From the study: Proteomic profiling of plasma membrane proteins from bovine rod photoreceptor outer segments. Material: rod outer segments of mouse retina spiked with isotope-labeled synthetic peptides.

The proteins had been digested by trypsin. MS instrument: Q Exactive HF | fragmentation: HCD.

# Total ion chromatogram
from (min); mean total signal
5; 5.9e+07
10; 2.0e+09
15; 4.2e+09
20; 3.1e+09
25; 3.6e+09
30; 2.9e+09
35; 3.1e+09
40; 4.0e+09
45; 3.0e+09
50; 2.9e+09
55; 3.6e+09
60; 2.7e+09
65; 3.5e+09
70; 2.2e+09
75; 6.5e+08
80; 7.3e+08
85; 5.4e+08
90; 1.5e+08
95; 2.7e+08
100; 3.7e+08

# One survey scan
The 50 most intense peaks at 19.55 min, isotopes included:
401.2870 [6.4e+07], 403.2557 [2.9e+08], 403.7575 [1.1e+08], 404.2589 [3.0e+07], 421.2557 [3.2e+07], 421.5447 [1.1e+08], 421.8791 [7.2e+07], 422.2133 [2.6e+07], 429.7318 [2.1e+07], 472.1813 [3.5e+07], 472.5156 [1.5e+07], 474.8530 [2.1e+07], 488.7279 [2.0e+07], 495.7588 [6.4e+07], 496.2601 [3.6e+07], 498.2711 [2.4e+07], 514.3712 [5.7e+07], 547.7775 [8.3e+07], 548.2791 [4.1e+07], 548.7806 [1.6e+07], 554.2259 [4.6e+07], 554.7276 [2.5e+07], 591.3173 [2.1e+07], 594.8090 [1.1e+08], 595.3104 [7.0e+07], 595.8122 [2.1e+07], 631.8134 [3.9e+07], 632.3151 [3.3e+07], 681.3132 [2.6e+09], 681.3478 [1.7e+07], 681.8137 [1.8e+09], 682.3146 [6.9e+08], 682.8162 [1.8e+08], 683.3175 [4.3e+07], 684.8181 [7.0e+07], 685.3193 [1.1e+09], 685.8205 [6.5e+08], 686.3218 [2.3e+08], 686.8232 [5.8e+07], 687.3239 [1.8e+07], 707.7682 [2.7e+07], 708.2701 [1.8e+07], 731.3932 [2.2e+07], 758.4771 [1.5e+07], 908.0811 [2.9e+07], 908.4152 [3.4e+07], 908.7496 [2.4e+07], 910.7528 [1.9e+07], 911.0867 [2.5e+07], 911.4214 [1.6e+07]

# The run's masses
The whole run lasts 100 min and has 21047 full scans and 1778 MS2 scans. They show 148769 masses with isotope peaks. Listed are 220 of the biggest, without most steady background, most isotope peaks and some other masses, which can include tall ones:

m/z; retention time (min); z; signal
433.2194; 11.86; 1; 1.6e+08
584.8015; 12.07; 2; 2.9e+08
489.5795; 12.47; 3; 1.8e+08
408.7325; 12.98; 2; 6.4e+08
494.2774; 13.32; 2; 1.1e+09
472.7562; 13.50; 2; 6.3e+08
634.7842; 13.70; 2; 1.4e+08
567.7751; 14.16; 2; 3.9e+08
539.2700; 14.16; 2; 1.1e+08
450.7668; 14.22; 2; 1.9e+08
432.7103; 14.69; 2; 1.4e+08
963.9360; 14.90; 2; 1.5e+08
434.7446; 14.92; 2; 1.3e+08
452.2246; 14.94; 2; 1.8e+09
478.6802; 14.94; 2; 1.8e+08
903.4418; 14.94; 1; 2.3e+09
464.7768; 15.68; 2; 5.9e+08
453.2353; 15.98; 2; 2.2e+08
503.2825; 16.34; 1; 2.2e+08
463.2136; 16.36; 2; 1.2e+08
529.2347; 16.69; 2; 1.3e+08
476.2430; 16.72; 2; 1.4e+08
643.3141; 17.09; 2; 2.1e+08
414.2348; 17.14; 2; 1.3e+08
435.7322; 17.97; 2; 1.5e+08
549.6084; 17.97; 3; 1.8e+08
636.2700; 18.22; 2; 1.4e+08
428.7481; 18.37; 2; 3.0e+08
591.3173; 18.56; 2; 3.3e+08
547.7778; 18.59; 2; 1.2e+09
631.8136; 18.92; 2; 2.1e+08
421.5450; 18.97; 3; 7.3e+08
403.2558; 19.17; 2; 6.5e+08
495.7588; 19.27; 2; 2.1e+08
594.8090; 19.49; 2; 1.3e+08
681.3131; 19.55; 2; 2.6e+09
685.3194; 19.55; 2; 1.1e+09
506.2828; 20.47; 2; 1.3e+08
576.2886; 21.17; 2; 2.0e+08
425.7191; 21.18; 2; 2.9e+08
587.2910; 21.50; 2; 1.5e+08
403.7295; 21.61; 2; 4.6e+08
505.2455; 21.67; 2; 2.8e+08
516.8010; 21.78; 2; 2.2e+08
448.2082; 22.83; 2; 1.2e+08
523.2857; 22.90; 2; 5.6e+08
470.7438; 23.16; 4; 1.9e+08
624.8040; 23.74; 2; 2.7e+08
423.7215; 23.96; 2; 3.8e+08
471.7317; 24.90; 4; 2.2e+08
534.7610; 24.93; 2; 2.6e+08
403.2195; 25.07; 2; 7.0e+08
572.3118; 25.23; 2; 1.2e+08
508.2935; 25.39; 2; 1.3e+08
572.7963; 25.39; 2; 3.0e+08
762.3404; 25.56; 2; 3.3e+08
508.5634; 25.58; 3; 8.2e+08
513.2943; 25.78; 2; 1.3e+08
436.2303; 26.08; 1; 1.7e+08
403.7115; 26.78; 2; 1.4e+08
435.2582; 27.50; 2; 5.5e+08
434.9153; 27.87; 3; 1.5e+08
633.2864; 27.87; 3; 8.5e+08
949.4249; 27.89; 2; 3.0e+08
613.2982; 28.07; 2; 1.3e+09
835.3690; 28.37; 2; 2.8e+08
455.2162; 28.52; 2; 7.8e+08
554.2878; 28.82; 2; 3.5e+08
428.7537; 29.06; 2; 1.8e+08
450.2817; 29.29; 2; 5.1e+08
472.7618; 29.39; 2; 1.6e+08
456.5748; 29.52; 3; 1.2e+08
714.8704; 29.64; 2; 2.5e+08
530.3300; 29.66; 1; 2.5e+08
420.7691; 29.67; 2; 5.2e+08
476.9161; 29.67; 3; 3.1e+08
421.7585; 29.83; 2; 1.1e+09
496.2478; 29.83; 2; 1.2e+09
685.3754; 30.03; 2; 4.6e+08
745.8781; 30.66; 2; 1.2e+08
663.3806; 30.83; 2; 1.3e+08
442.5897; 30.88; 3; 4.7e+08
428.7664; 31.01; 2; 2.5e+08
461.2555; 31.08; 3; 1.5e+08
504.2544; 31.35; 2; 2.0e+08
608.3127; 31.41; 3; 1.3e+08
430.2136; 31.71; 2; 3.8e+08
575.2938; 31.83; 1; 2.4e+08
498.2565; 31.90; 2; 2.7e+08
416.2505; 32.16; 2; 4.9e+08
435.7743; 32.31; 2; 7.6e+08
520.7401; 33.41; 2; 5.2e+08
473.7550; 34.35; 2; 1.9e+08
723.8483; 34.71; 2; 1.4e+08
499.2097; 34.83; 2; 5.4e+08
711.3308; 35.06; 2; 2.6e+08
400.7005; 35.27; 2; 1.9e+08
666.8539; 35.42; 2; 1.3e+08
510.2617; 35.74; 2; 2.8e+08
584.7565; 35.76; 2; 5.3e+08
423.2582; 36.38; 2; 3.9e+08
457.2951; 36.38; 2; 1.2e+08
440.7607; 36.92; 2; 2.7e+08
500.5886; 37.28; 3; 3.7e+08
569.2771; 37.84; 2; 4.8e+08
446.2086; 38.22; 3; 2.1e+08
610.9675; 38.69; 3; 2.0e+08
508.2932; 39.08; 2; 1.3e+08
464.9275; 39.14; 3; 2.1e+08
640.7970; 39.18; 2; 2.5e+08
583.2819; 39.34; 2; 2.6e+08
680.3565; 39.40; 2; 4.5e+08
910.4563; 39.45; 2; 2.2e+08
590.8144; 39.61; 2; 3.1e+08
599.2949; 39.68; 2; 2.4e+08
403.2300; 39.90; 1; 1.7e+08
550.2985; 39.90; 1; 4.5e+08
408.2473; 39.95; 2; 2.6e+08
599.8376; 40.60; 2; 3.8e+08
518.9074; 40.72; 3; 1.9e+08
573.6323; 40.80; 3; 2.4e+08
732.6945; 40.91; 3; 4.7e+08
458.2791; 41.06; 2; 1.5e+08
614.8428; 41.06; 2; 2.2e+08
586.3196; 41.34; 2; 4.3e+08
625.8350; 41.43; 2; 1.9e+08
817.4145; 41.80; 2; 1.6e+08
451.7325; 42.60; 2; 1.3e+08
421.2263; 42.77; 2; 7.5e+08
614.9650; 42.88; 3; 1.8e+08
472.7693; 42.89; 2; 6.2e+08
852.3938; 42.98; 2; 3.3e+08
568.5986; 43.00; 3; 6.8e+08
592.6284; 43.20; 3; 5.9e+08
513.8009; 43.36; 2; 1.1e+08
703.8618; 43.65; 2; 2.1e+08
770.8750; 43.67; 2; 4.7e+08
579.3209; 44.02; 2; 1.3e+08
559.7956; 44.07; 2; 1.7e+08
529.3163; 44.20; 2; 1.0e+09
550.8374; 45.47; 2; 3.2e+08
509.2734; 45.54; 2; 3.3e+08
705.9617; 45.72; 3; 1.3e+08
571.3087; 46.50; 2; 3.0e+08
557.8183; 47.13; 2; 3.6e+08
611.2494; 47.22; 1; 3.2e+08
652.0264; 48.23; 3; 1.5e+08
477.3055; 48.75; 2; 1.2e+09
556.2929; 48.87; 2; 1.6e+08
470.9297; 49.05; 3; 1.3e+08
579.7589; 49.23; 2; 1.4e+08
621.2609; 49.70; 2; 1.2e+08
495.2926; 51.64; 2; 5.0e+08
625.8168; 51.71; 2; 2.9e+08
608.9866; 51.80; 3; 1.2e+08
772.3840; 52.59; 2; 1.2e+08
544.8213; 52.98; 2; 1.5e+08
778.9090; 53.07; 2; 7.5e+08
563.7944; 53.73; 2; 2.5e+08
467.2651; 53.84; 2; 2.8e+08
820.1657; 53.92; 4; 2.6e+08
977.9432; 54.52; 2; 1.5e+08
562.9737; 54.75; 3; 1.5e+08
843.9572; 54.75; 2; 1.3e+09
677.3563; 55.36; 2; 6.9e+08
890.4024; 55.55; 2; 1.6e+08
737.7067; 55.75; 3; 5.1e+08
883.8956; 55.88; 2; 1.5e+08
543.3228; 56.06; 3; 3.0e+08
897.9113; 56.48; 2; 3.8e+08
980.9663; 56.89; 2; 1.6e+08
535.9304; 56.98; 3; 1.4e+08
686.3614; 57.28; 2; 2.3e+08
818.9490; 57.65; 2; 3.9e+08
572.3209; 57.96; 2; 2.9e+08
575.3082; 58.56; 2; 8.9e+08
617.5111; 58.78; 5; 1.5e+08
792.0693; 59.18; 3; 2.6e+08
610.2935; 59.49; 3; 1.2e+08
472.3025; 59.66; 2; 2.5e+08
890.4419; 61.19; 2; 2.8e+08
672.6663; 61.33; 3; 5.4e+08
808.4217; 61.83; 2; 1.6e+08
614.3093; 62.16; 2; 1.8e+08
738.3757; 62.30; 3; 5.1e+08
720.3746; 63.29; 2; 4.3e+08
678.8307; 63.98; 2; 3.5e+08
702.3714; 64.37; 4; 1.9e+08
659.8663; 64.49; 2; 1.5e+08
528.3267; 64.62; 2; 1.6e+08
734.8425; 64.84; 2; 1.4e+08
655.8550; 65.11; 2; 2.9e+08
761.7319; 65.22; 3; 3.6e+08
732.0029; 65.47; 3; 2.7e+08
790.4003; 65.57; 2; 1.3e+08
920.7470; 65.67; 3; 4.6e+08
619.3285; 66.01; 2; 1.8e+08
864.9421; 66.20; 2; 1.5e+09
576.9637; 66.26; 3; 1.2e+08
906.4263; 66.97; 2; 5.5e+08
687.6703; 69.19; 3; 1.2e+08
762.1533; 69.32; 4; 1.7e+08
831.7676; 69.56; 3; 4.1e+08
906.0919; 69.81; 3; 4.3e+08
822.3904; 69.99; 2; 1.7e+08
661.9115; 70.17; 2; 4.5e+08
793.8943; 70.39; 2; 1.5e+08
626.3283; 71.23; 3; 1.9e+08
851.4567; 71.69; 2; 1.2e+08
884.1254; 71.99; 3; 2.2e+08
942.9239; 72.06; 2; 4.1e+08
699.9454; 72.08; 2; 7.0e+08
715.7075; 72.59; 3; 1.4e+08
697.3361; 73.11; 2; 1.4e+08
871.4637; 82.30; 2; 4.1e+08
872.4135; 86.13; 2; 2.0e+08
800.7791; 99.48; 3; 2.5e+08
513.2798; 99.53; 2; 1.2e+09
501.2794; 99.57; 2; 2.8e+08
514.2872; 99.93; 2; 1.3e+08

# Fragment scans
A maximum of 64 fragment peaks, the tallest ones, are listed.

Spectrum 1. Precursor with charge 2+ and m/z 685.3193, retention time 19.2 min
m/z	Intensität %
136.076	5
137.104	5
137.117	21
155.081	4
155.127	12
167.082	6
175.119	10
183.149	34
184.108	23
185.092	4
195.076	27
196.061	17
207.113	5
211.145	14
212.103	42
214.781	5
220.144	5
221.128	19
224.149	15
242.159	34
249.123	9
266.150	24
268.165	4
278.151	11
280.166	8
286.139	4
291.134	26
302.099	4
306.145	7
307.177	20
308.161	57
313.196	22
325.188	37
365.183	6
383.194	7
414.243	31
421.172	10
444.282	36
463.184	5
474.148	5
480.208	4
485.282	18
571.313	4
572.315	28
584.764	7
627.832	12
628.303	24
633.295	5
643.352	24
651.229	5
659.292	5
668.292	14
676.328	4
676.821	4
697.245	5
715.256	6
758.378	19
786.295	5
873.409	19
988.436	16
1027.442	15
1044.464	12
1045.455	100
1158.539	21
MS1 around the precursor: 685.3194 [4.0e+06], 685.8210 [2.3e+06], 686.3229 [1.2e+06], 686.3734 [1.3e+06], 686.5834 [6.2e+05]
First choice: NPLGDDDASATASK[Label:13C(6)15N(2)] (prob. 99%)
Source protein: Rhodopsin (Rho, P15409)
Fragment ions: 155.13 y1 | 242.16 y2 | 313.20 y3 | 414.24 y4 | 485.28 y5 | 572.32 y6 | 643.35 y7 | 758.38 y8 | 873.41 y9 | 988.44 y10 | 1045.46 y11 | 1158.54 y12 | 628.30 y13²⁺ | 212.10 b2 | 325.19 b3 | 137.12 y1-H2O | 224.15 y2-H2O | 1027.44 y11-H2O | 195.08 b2-NH3 | 307.18 b3-H2O | 308.16 b3-NH3 | 365.18 b4-NH3 | 480.21 b5-NH3 | 184.11 a2 | 183.15 int(PL-CO) | 211.15 int(PL) | 268.17 int(PLG) | 286.14 int(LGD) | 302.10 int(DDA) | 383.19 int(PLGD)

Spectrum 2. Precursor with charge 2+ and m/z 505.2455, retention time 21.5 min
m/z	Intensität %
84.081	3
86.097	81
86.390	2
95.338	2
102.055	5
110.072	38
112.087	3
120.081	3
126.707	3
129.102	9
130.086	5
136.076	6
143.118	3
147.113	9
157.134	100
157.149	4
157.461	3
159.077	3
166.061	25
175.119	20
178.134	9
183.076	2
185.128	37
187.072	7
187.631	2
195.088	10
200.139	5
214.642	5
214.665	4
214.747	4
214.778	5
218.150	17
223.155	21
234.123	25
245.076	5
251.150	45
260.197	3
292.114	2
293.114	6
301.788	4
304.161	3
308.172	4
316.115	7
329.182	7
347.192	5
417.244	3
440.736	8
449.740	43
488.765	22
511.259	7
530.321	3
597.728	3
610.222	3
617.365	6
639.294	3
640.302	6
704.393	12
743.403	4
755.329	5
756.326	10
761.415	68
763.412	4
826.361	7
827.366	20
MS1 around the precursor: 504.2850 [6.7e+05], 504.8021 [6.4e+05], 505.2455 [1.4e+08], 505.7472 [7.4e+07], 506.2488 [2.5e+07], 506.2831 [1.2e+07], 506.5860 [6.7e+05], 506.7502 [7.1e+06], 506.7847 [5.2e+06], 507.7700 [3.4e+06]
First choice: ALADEYEAK (prob. 95%)
Source protein: Rod cGMP-specific 3',5'-cyclic phosphodiesterase subunit beta (Pde6b, P23440) (or a close relative)
Fragment ions: 147.11 y1 | 218.15 y2 | 347.19 y3 | 639.29 y5 | 185.13 b2 | 129.10 y1-H2O | 130.09 y1-NH3 | 200.14 y2-H2O | 329.18 y3-H2O | 157.13 a2 | 316.12 int(ADE) | 84.08 immonium K-NH3 | 86.10 immonium L/I | 102.06 immonium E | 136.08 immonium Y

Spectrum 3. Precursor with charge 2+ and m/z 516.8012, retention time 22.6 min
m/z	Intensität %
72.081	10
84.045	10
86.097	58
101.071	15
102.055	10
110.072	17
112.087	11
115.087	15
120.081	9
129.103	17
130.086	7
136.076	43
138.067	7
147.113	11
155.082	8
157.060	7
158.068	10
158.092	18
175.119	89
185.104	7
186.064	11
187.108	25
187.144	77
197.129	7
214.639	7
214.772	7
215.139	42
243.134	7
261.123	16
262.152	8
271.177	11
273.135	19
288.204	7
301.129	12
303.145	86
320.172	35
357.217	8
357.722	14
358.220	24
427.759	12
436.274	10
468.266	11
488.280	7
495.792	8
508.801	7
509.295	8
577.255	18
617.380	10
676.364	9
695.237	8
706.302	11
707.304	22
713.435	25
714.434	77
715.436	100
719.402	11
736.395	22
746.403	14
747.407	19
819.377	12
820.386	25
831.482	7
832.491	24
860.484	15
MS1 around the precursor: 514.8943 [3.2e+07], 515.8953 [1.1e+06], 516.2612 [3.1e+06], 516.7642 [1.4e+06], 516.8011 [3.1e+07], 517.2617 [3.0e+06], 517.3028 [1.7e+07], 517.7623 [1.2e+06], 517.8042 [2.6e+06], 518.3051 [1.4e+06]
First choice: YRPGTVALR (prob. 90%)
Source protein: Histone H3.3 (H3-3a, P84244) (or a close relative)
Fragment ions: 175.12 y1 | 288.20 y2 | 713.44 y7 | 357.22 y7²⁺ | 320.17 b2 | 158.09 y1-NH3 | 271.18 y2-NH3 | 303.15 b2-NH3 | 72.08 immonium V | 86.10 immonium L/I | 112.09 immonium R-NH3 | 136.08 immonium Y

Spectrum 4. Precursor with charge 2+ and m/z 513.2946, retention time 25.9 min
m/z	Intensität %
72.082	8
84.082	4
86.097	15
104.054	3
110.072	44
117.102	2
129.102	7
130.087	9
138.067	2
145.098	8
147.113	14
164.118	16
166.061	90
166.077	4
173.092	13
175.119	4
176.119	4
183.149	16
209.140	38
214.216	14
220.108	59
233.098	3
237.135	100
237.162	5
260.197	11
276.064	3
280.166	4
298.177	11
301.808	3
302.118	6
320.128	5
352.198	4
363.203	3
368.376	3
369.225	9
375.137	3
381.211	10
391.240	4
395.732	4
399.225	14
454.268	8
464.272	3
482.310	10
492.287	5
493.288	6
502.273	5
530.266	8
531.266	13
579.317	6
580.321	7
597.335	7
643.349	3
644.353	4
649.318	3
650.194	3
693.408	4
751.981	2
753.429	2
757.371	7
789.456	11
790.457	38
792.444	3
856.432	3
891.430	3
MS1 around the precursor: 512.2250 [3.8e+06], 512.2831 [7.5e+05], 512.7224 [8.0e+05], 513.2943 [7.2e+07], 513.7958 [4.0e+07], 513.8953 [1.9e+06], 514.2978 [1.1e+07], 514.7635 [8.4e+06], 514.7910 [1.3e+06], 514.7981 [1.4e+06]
First choice: VHPISTMIK (prob. 99%)
Source protein: L-lactate dehydrogenase A chain (Ldha, P06151)
Fragment ions: 147.11 y1 | 260.20 y2 | 391.24 y3 | 492.29 y4 | 579.32 y5 | 789.46 y7 | 237.14 b2 | 129.10 y1-H2O | 130.09 y1-NH3 | 209.14 a2 | 280.17 int(PIS-H2O) | 298.18 int(PIS) | 302.12 int(STM-H2O) | 320.13 int(STM) | 399.23 int(PIST) | 530.27 int(PISTM) | 643.35 int(PISTMI) | 72.08 immonium V | 84.08 immonium K-NH3 | 86.10 immonium L/I | 104.05 immonium M | 110.07 immonium H

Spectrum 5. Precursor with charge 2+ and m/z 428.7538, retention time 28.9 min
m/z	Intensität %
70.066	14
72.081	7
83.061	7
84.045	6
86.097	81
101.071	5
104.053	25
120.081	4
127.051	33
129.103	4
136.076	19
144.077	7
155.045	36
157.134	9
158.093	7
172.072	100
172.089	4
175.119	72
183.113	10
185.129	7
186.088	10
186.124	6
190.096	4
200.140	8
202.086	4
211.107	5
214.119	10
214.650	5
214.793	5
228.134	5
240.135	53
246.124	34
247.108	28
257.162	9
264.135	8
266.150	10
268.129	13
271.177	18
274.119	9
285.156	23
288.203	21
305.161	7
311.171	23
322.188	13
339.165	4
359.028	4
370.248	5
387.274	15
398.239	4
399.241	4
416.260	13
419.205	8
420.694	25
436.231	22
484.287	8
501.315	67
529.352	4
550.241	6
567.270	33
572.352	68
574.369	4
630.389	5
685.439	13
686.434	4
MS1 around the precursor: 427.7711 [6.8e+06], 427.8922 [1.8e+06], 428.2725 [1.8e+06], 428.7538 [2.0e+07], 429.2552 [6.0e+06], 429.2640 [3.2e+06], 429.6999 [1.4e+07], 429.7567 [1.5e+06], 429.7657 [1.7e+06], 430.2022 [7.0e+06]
First choice: GNLANVIR (prob. 99%)
Source protein: ADP/ATP translocase 2 (Slc25a5, P51881) (or a close relative)
Fragment ions: 175.12 y1 | 288.20 y2 | 387.27 y3 | 501.32 y4 | 572.35 y5 | 685.44 y6 | 172.07 b2 | 285.16 b3 | 158.09 y1-NH3 | 271.18 y2-NH3 | 370.25 y3-NH3 | 484.29 y4-NH3 | 155.05 b2-NH3 | 268.13 b3-NH3 | 339.17 b4-NH3 | 144.08 a2 | 257.16 a3 | 157.13 int(LA-CO) | 185.13 int(LA) | 186.09 int(AN) | 186.12 int(NV-CO) | 200.14 int(NL-CO) | 214.12 int(NV) | 228.13 int(NL) | 398.24 int(LANV) | 72.08 immonium V | 86.10 immonium L/I

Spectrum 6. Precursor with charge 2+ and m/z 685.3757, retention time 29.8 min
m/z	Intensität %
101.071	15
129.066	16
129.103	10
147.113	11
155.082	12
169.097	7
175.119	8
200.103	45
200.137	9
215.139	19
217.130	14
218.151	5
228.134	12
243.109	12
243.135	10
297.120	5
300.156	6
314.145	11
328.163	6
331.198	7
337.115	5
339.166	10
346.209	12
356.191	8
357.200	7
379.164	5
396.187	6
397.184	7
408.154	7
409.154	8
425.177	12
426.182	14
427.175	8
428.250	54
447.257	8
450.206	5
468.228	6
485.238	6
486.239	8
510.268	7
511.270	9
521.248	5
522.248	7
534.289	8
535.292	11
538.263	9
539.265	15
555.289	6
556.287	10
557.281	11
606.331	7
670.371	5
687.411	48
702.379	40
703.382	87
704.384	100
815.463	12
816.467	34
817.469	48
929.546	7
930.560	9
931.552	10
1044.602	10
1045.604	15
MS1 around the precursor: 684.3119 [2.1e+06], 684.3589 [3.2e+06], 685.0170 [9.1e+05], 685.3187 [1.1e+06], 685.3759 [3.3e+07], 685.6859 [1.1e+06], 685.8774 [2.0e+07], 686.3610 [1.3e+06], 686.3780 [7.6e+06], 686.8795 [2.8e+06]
First choice: GAAQNIIPASTGAAK (prob. 99%)
Source protein: Glyceraldehyde-3-phosphate dehydrogenase (Gapdh, P16858)
Fragment ions: 147.11 y1 | 218.15 y2 | 346.21 y4 | 447.26 y5 | 534.29 y6 | 702.38 y8 | 815.46 y9 | 129.07 b2 | 200.10 b3 | 328.16 b4 | 555.29 b6 | 129.10 y1-H2O | 425.18 b5-NH3 | 538.26 b6-NH3 | 101.07 a2 | 314.15 int(AQN) | 356.19 int(QNI) | 485.24 int(PASTGA)

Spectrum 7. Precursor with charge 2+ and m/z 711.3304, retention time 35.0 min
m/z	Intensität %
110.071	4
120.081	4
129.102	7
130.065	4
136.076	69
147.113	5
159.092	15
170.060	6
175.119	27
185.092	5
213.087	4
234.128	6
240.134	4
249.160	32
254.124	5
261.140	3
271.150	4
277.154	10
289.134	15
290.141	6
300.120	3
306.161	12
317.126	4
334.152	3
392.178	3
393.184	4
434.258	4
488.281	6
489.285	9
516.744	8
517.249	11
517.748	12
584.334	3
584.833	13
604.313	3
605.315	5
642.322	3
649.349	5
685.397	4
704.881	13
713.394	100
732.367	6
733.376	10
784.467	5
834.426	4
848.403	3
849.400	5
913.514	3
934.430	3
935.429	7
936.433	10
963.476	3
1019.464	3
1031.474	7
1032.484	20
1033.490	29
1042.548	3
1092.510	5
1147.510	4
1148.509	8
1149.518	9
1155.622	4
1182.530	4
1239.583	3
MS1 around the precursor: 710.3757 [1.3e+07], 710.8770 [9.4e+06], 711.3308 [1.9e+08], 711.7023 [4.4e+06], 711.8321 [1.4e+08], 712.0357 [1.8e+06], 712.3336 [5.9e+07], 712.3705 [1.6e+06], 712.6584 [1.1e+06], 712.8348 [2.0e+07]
First choice: YLDPSDQDVVDR (prob. 90%)
Source protein: Rod outer segment membrane protein 1 (Rom1, P32958)
Fragment ions: 175.12 y1 | 290.14 y2 | 488.28 y4 | 277.15 b2 | 392.18 b3 | 249.16 a2 | 300.12 int(DPS) | 136.08 immonium Y

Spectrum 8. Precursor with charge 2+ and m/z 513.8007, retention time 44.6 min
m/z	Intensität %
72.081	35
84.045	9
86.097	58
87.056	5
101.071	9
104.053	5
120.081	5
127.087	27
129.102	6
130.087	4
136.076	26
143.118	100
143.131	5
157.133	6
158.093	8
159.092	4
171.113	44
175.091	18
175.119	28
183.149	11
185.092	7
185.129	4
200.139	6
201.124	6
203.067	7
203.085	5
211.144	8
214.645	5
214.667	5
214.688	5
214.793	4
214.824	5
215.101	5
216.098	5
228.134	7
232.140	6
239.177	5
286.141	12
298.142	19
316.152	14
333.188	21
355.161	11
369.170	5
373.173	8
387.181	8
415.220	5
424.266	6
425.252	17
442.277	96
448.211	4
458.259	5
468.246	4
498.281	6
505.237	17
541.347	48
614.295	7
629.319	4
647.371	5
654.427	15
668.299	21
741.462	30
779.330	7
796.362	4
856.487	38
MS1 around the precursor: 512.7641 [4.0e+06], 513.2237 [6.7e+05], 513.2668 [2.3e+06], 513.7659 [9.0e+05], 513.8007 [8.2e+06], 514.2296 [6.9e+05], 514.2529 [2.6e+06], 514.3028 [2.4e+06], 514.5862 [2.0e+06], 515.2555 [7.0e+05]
First choice: AVDSLVPIGR (prob. 99%)
Source protein: ATP synthase F(1) complex subunit alpha, mitochondrial (Atp5f1a, Q03265)
Fragment ions: 175.12 y1 | 232.14 y2 | 442.28 y4 | 541.35 y5 | 654.43 y6 | 741.46 y7 | 856.49 y8 | 171.11 b2 | 286.14 b3 | 373.17 b4 | 158.09 y1-NH3 | 424.27 y4-H2O | 425.25 y4-NH3 | 355.16 b4-H2O | 468.25 b5-H2O | 143.12 a2 | 183.15 int(PI-CO) | 201.12 int(SL) | 203.07 int(DS) | 211.14 int(PI) | 215.10 int(VD) | 298.14 int(DSL-H2O) | 316.15 int(DSL) | 415.22 int(VDSL) | 72.08 immonium V | 86.10 immonium L/I

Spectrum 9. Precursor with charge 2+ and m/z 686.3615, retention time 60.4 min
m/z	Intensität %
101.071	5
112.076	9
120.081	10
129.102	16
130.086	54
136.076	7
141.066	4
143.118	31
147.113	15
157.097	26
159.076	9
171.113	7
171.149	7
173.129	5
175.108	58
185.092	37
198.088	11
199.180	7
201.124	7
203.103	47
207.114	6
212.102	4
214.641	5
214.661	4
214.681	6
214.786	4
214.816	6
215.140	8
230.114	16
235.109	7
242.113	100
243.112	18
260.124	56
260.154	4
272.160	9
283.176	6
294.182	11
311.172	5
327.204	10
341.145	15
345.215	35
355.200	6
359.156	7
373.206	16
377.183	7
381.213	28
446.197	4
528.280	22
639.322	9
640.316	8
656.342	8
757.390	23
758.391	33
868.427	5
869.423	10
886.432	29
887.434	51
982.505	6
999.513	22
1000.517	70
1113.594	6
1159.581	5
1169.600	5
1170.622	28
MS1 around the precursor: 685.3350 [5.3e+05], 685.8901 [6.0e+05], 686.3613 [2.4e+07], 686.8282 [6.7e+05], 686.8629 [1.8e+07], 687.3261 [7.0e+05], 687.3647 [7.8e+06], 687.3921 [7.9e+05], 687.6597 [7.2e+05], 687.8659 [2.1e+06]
First choice: TTGIIETQFSFK (prob. 99%)
Source protein: Guanine nucleotide-binding protein G(t) subunit alpha-1 (Gnat1, P20612) (or a close relative)
Fragment ions: 147.11 y1 | 294.18 y2 | 381.21 y3 | 528.28 y4 | 656.34 y5 | 757.39 y6 | 886.43 y7 | 999.51 y8 | 203.10 b2 | 260.12 b3 | 373.21 b4 | 129.10 y1-H2O | 130.09 y1-NH3 | 868.43 y7-H2O | 185.09 b2-H2O | 242.11 b3-H2O | 355.20 b4-H2O | 175.11 a2 | 345.22 a4 | 141.07 int(TG-H2O) | 143.12 int(GI-CO) | 159.08 int(TG) | 171.11 int(GI) | 207.11 int(FS-CO) | 212.10 int(TQ-H2O) | 230.11 int(TQ) | 235.11 int(FS) | 272.16 int(TGI) | 341.15 int(ETQ-H2O) | 359.16 int(ETQ) | 377.18 int(TQF) | 101.07 immonium Q | 120.08 immonium F

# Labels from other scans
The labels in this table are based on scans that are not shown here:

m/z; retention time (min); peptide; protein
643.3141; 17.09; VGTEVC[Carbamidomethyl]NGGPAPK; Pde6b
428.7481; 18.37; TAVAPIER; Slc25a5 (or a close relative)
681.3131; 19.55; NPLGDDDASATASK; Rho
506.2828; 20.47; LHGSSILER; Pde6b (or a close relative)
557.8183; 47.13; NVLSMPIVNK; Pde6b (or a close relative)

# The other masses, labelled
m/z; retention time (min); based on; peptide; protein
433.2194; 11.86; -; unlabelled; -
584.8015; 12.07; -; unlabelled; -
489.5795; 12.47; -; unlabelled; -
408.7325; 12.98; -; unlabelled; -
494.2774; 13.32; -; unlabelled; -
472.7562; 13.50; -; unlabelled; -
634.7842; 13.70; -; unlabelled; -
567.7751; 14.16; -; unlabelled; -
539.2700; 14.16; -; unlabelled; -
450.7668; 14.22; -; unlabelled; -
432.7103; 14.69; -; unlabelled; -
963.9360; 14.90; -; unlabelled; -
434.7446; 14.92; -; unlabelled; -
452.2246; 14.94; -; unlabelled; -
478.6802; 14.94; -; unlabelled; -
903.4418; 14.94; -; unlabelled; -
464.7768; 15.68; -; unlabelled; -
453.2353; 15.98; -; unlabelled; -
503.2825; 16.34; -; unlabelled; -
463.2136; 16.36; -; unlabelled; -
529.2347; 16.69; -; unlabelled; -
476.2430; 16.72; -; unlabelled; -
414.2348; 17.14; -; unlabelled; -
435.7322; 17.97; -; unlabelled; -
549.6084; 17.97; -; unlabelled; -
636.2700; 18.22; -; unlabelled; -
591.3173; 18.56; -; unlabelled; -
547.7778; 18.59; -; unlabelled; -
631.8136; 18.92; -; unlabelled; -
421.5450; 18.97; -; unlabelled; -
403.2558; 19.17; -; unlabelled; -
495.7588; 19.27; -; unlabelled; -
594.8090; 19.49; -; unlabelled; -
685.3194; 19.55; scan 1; NPLGDDDASATASK[Label:13C(6)15N(2)]; Rho
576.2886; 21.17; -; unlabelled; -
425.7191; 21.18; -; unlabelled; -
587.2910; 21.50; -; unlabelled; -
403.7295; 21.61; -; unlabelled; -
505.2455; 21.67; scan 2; ALADEYEAK; Pde6b (or a close relative)
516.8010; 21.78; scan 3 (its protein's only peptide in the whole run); YRPGTVALR; H3-3a (or a close relative) (rests on one peptide)
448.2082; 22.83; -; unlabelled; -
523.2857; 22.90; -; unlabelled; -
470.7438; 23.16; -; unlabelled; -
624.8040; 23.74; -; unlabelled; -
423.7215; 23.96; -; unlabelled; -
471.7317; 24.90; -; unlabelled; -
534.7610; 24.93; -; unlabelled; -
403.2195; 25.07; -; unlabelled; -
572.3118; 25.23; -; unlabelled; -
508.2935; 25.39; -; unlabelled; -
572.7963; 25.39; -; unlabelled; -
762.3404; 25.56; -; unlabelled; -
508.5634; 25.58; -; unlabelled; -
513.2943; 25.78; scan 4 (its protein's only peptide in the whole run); VHPISTMIK; Ldha (rests on one peptide)
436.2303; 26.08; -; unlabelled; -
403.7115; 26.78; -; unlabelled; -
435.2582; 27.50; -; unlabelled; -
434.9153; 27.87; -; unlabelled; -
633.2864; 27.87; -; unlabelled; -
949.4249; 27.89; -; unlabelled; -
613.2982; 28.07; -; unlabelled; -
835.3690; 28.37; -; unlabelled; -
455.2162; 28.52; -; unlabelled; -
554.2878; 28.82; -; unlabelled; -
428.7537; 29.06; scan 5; GNLANVIR; Slc25a5 (or a close relative)
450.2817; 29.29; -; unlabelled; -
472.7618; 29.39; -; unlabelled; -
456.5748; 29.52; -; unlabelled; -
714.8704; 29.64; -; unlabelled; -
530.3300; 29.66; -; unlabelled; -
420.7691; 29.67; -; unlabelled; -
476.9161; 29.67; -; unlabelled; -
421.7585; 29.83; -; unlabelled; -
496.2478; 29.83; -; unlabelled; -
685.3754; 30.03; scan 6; GAAQNIIPASTGAAK; Gapdh
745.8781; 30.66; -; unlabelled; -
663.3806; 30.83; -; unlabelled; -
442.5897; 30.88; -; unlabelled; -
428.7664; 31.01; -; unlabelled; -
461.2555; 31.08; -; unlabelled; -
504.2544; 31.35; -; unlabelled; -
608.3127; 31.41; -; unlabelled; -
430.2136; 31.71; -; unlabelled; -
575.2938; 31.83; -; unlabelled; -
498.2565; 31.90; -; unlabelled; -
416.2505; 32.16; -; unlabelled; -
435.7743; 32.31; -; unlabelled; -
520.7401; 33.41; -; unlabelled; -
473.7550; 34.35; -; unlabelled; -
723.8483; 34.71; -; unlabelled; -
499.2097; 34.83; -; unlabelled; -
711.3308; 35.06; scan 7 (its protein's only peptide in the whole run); YLDPSDQDVVDR; Rom1 (rests on one peptide)
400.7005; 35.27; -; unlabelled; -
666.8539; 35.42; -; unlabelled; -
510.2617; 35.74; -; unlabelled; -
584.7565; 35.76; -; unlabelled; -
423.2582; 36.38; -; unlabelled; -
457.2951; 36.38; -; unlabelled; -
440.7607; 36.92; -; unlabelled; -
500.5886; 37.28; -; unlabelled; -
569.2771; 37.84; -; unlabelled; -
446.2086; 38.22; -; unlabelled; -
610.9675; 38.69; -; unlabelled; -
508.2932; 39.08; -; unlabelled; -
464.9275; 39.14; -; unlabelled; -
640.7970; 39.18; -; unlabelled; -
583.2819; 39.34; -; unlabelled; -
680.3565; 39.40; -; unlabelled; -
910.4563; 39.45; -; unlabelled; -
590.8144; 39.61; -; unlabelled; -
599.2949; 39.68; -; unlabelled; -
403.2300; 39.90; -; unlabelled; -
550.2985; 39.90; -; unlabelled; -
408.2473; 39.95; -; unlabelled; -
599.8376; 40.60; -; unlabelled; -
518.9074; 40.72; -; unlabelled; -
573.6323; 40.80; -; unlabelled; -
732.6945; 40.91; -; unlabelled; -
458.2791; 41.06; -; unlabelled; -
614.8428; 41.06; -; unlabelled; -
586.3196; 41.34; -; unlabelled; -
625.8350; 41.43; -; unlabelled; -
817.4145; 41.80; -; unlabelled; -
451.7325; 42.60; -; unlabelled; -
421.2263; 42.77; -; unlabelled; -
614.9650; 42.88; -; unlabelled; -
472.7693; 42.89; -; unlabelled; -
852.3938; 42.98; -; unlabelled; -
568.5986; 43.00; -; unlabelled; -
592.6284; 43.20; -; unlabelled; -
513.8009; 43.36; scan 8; AVDSLVPIGR; Atp5f1a
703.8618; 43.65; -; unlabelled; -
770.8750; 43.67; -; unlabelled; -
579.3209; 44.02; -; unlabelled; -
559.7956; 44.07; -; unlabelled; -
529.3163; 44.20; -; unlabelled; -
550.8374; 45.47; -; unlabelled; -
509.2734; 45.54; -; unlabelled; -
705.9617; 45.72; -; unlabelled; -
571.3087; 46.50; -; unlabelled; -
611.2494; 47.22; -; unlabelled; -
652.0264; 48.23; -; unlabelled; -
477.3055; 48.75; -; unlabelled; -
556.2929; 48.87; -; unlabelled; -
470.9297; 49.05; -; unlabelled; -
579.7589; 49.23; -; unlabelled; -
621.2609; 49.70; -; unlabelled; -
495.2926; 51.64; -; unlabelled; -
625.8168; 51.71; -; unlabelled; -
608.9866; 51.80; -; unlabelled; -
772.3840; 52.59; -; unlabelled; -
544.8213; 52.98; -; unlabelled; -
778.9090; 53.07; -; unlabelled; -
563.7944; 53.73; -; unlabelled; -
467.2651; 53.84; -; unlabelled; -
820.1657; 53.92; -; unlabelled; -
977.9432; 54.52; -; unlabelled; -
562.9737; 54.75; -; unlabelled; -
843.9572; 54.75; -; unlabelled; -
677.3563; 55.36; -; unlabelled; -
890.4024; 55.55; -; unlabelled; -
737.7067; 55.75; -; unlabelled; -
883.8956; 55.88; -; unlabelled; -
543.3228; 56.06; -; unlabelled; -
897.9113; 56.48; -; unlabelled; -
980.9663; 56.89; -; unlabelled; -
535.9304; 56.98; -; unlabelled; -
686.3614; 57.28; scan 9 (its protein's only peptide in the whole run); TTGIIETQFSFK; Gnat1 (or a close relative) (rests on one peptide)
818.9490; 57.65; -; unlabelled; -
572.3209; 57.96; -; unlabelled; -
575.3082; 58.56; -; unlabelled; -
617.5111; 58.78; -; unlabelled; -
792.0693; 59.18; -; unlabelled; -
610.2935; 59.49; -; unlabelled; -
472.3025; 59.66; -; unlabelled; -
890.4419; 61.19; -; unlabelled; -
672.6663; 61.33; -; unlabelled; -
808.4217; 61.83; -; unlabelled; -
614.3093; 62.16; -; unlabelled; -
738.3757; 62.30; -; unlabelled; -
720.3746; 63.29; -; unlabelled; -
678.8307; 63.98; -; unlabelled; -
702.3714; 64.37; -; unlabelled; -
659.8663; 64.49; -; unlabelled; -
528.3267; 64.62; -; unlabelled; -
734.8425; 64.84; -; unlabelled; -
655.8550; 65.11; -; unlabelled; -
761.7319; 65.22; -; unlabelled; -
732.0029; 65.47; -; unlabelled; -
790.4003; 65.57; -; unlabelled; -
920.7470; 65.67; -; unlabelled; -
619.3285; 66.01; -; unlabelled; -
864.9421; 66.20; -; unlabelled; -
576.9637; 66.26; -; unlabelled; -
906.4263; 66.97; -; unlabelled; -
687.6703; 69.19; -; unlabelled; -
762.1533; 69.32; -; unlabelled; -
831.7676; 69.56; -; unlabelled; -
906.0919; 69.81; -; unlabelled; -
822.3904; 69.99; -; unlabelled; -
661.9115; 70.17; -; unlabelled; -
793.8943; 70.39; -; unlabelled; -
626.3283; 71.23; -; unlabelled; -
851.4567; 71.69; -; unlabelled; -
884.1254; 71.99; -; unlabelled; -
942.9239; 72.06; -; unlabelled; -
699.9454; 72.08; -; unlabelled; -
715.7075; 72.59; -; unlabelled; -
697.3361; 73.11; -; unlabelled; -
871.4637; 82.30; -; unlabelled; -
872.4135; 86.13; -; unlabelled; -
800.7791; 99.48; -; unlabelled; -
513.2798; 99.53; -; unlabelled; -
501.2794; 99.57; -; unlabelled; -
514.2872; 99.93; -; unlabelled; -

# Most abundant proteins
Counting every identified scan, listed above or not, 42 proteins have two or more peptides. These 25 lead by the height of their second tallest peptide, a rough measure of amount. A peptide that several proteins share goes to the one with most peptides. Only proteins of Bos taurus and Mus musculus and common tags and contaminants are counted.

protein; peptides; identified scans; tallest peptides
Rod cGMP-specific 3',5'-cyclic phosphodiesterase subunit beta (Pde6b, P23440); 7; 41; 3.6e+08 2.8e+08 2.1e+08
ADP/ATP translocase 2 (Slc25a5, P51881) (or a close relative); 4; 13; 3.0e+08 1.8e+08 3.4e+07
Glyceraldehyde-3-phosphate dehydrogenase (Gapdh, P16858); 2; 7; 4.6e+08 1.1e+08
ATP synthase F(1) complex subunit alpha, mitochondrial (Atp5f1a, Q03265); 3; 21; 1.1e+08 9.1e+07 5.0e+07
Rhodopsin (Rho, P15409); 8; 237; 2.6e+09 7.1e+07 5.0e+07
Malate dehydrogenase, mitochondrial (Mdh2, P08249); 3; 13; 6.5e+07 6.3e+07 5.7e+07
Glucose-6-phosphate isomerase (Gpi, P06745); 2; 4; 3.7e+07 2.8e+07
Heat shock protein HSP 90-alpha (Hsp90aa1, P07901); 2; 28; 2.8e+07 2.6e+07
ADP/ATP translocase 1 (Slc25a4, P48962); 2; 9; 5.7e+07 2.4e+07
Albumin (ALB, P02769, Bos taurus); 3; 4; 2.6e+07 2.3e+07 4.1e+06
Retinal-specific phospholipid-transporting ATPase ABCA4 (Abca4, O35600); 5; 28; 4.0e+07 2.1e+07 1.9e+07
Heat shock cognate 71 kDa protein (Hspa8, P63017) (or a close relative); 2; 9; 5.4e+07 2.1e+07
60 kDa heat shock protein, mitochondrial (Hspd1, P63038); 4; 6; 2.5e+07 2.0e+07 1.8e+07
Cadherin-related family member 1 (Cdhr1, Q8VHP6); 4; 14; 2.1e+07 1.9e+07 1.2e+07
Recoverin (Rcvrn, P34057); 2; 15; 7.6e+07 1.6e+07
Transmembrane protein 237 (Tmem237, Q3V0J1); 3; 22; 2.5e+07 1.4e+07 9.6e+06
Pyruvate kinase PKM (Pkm, P52480); 3; 12; 7.2e+07 1.4e+07 7.1e+06
Prominin-1 (Prom1, O54990); 3; 12; 1.5e+07 1.2e+07 1.3e+06
ATP synthase F(1) complex subunit gamma, mitochondrial (Atp5f1c, Q91VR2); 2; 17; 2.7e+07 1.1e+07
Meckelin (Tmem67, Q8BR76); 3; 15; 1.7e+07 1.1e+07 9.3e+06
Vesicle-fusing ATPase (Nsf, P46460); 3; 4; 1.1e+07 1.1e+07 1.8e+06
Sodium/potassium-transporting ATPase subunit alpha-3 (Atp1a3, Q6PIC6) (or a close relative); 2; 16; 5.8e+07 1.0e+07
Hexokinase-2 (Hk2, O08528); 2; 3; 1.3e+07 9.8e+06
GTP-binding nuclear protein Ran (Ran, P62827); 2; 2; 1.7e+07 9.6e+06
Rootletin (Crocc, Q8CJ40); 4; 11; 7.8e+06 6.7e+06 6.1e+06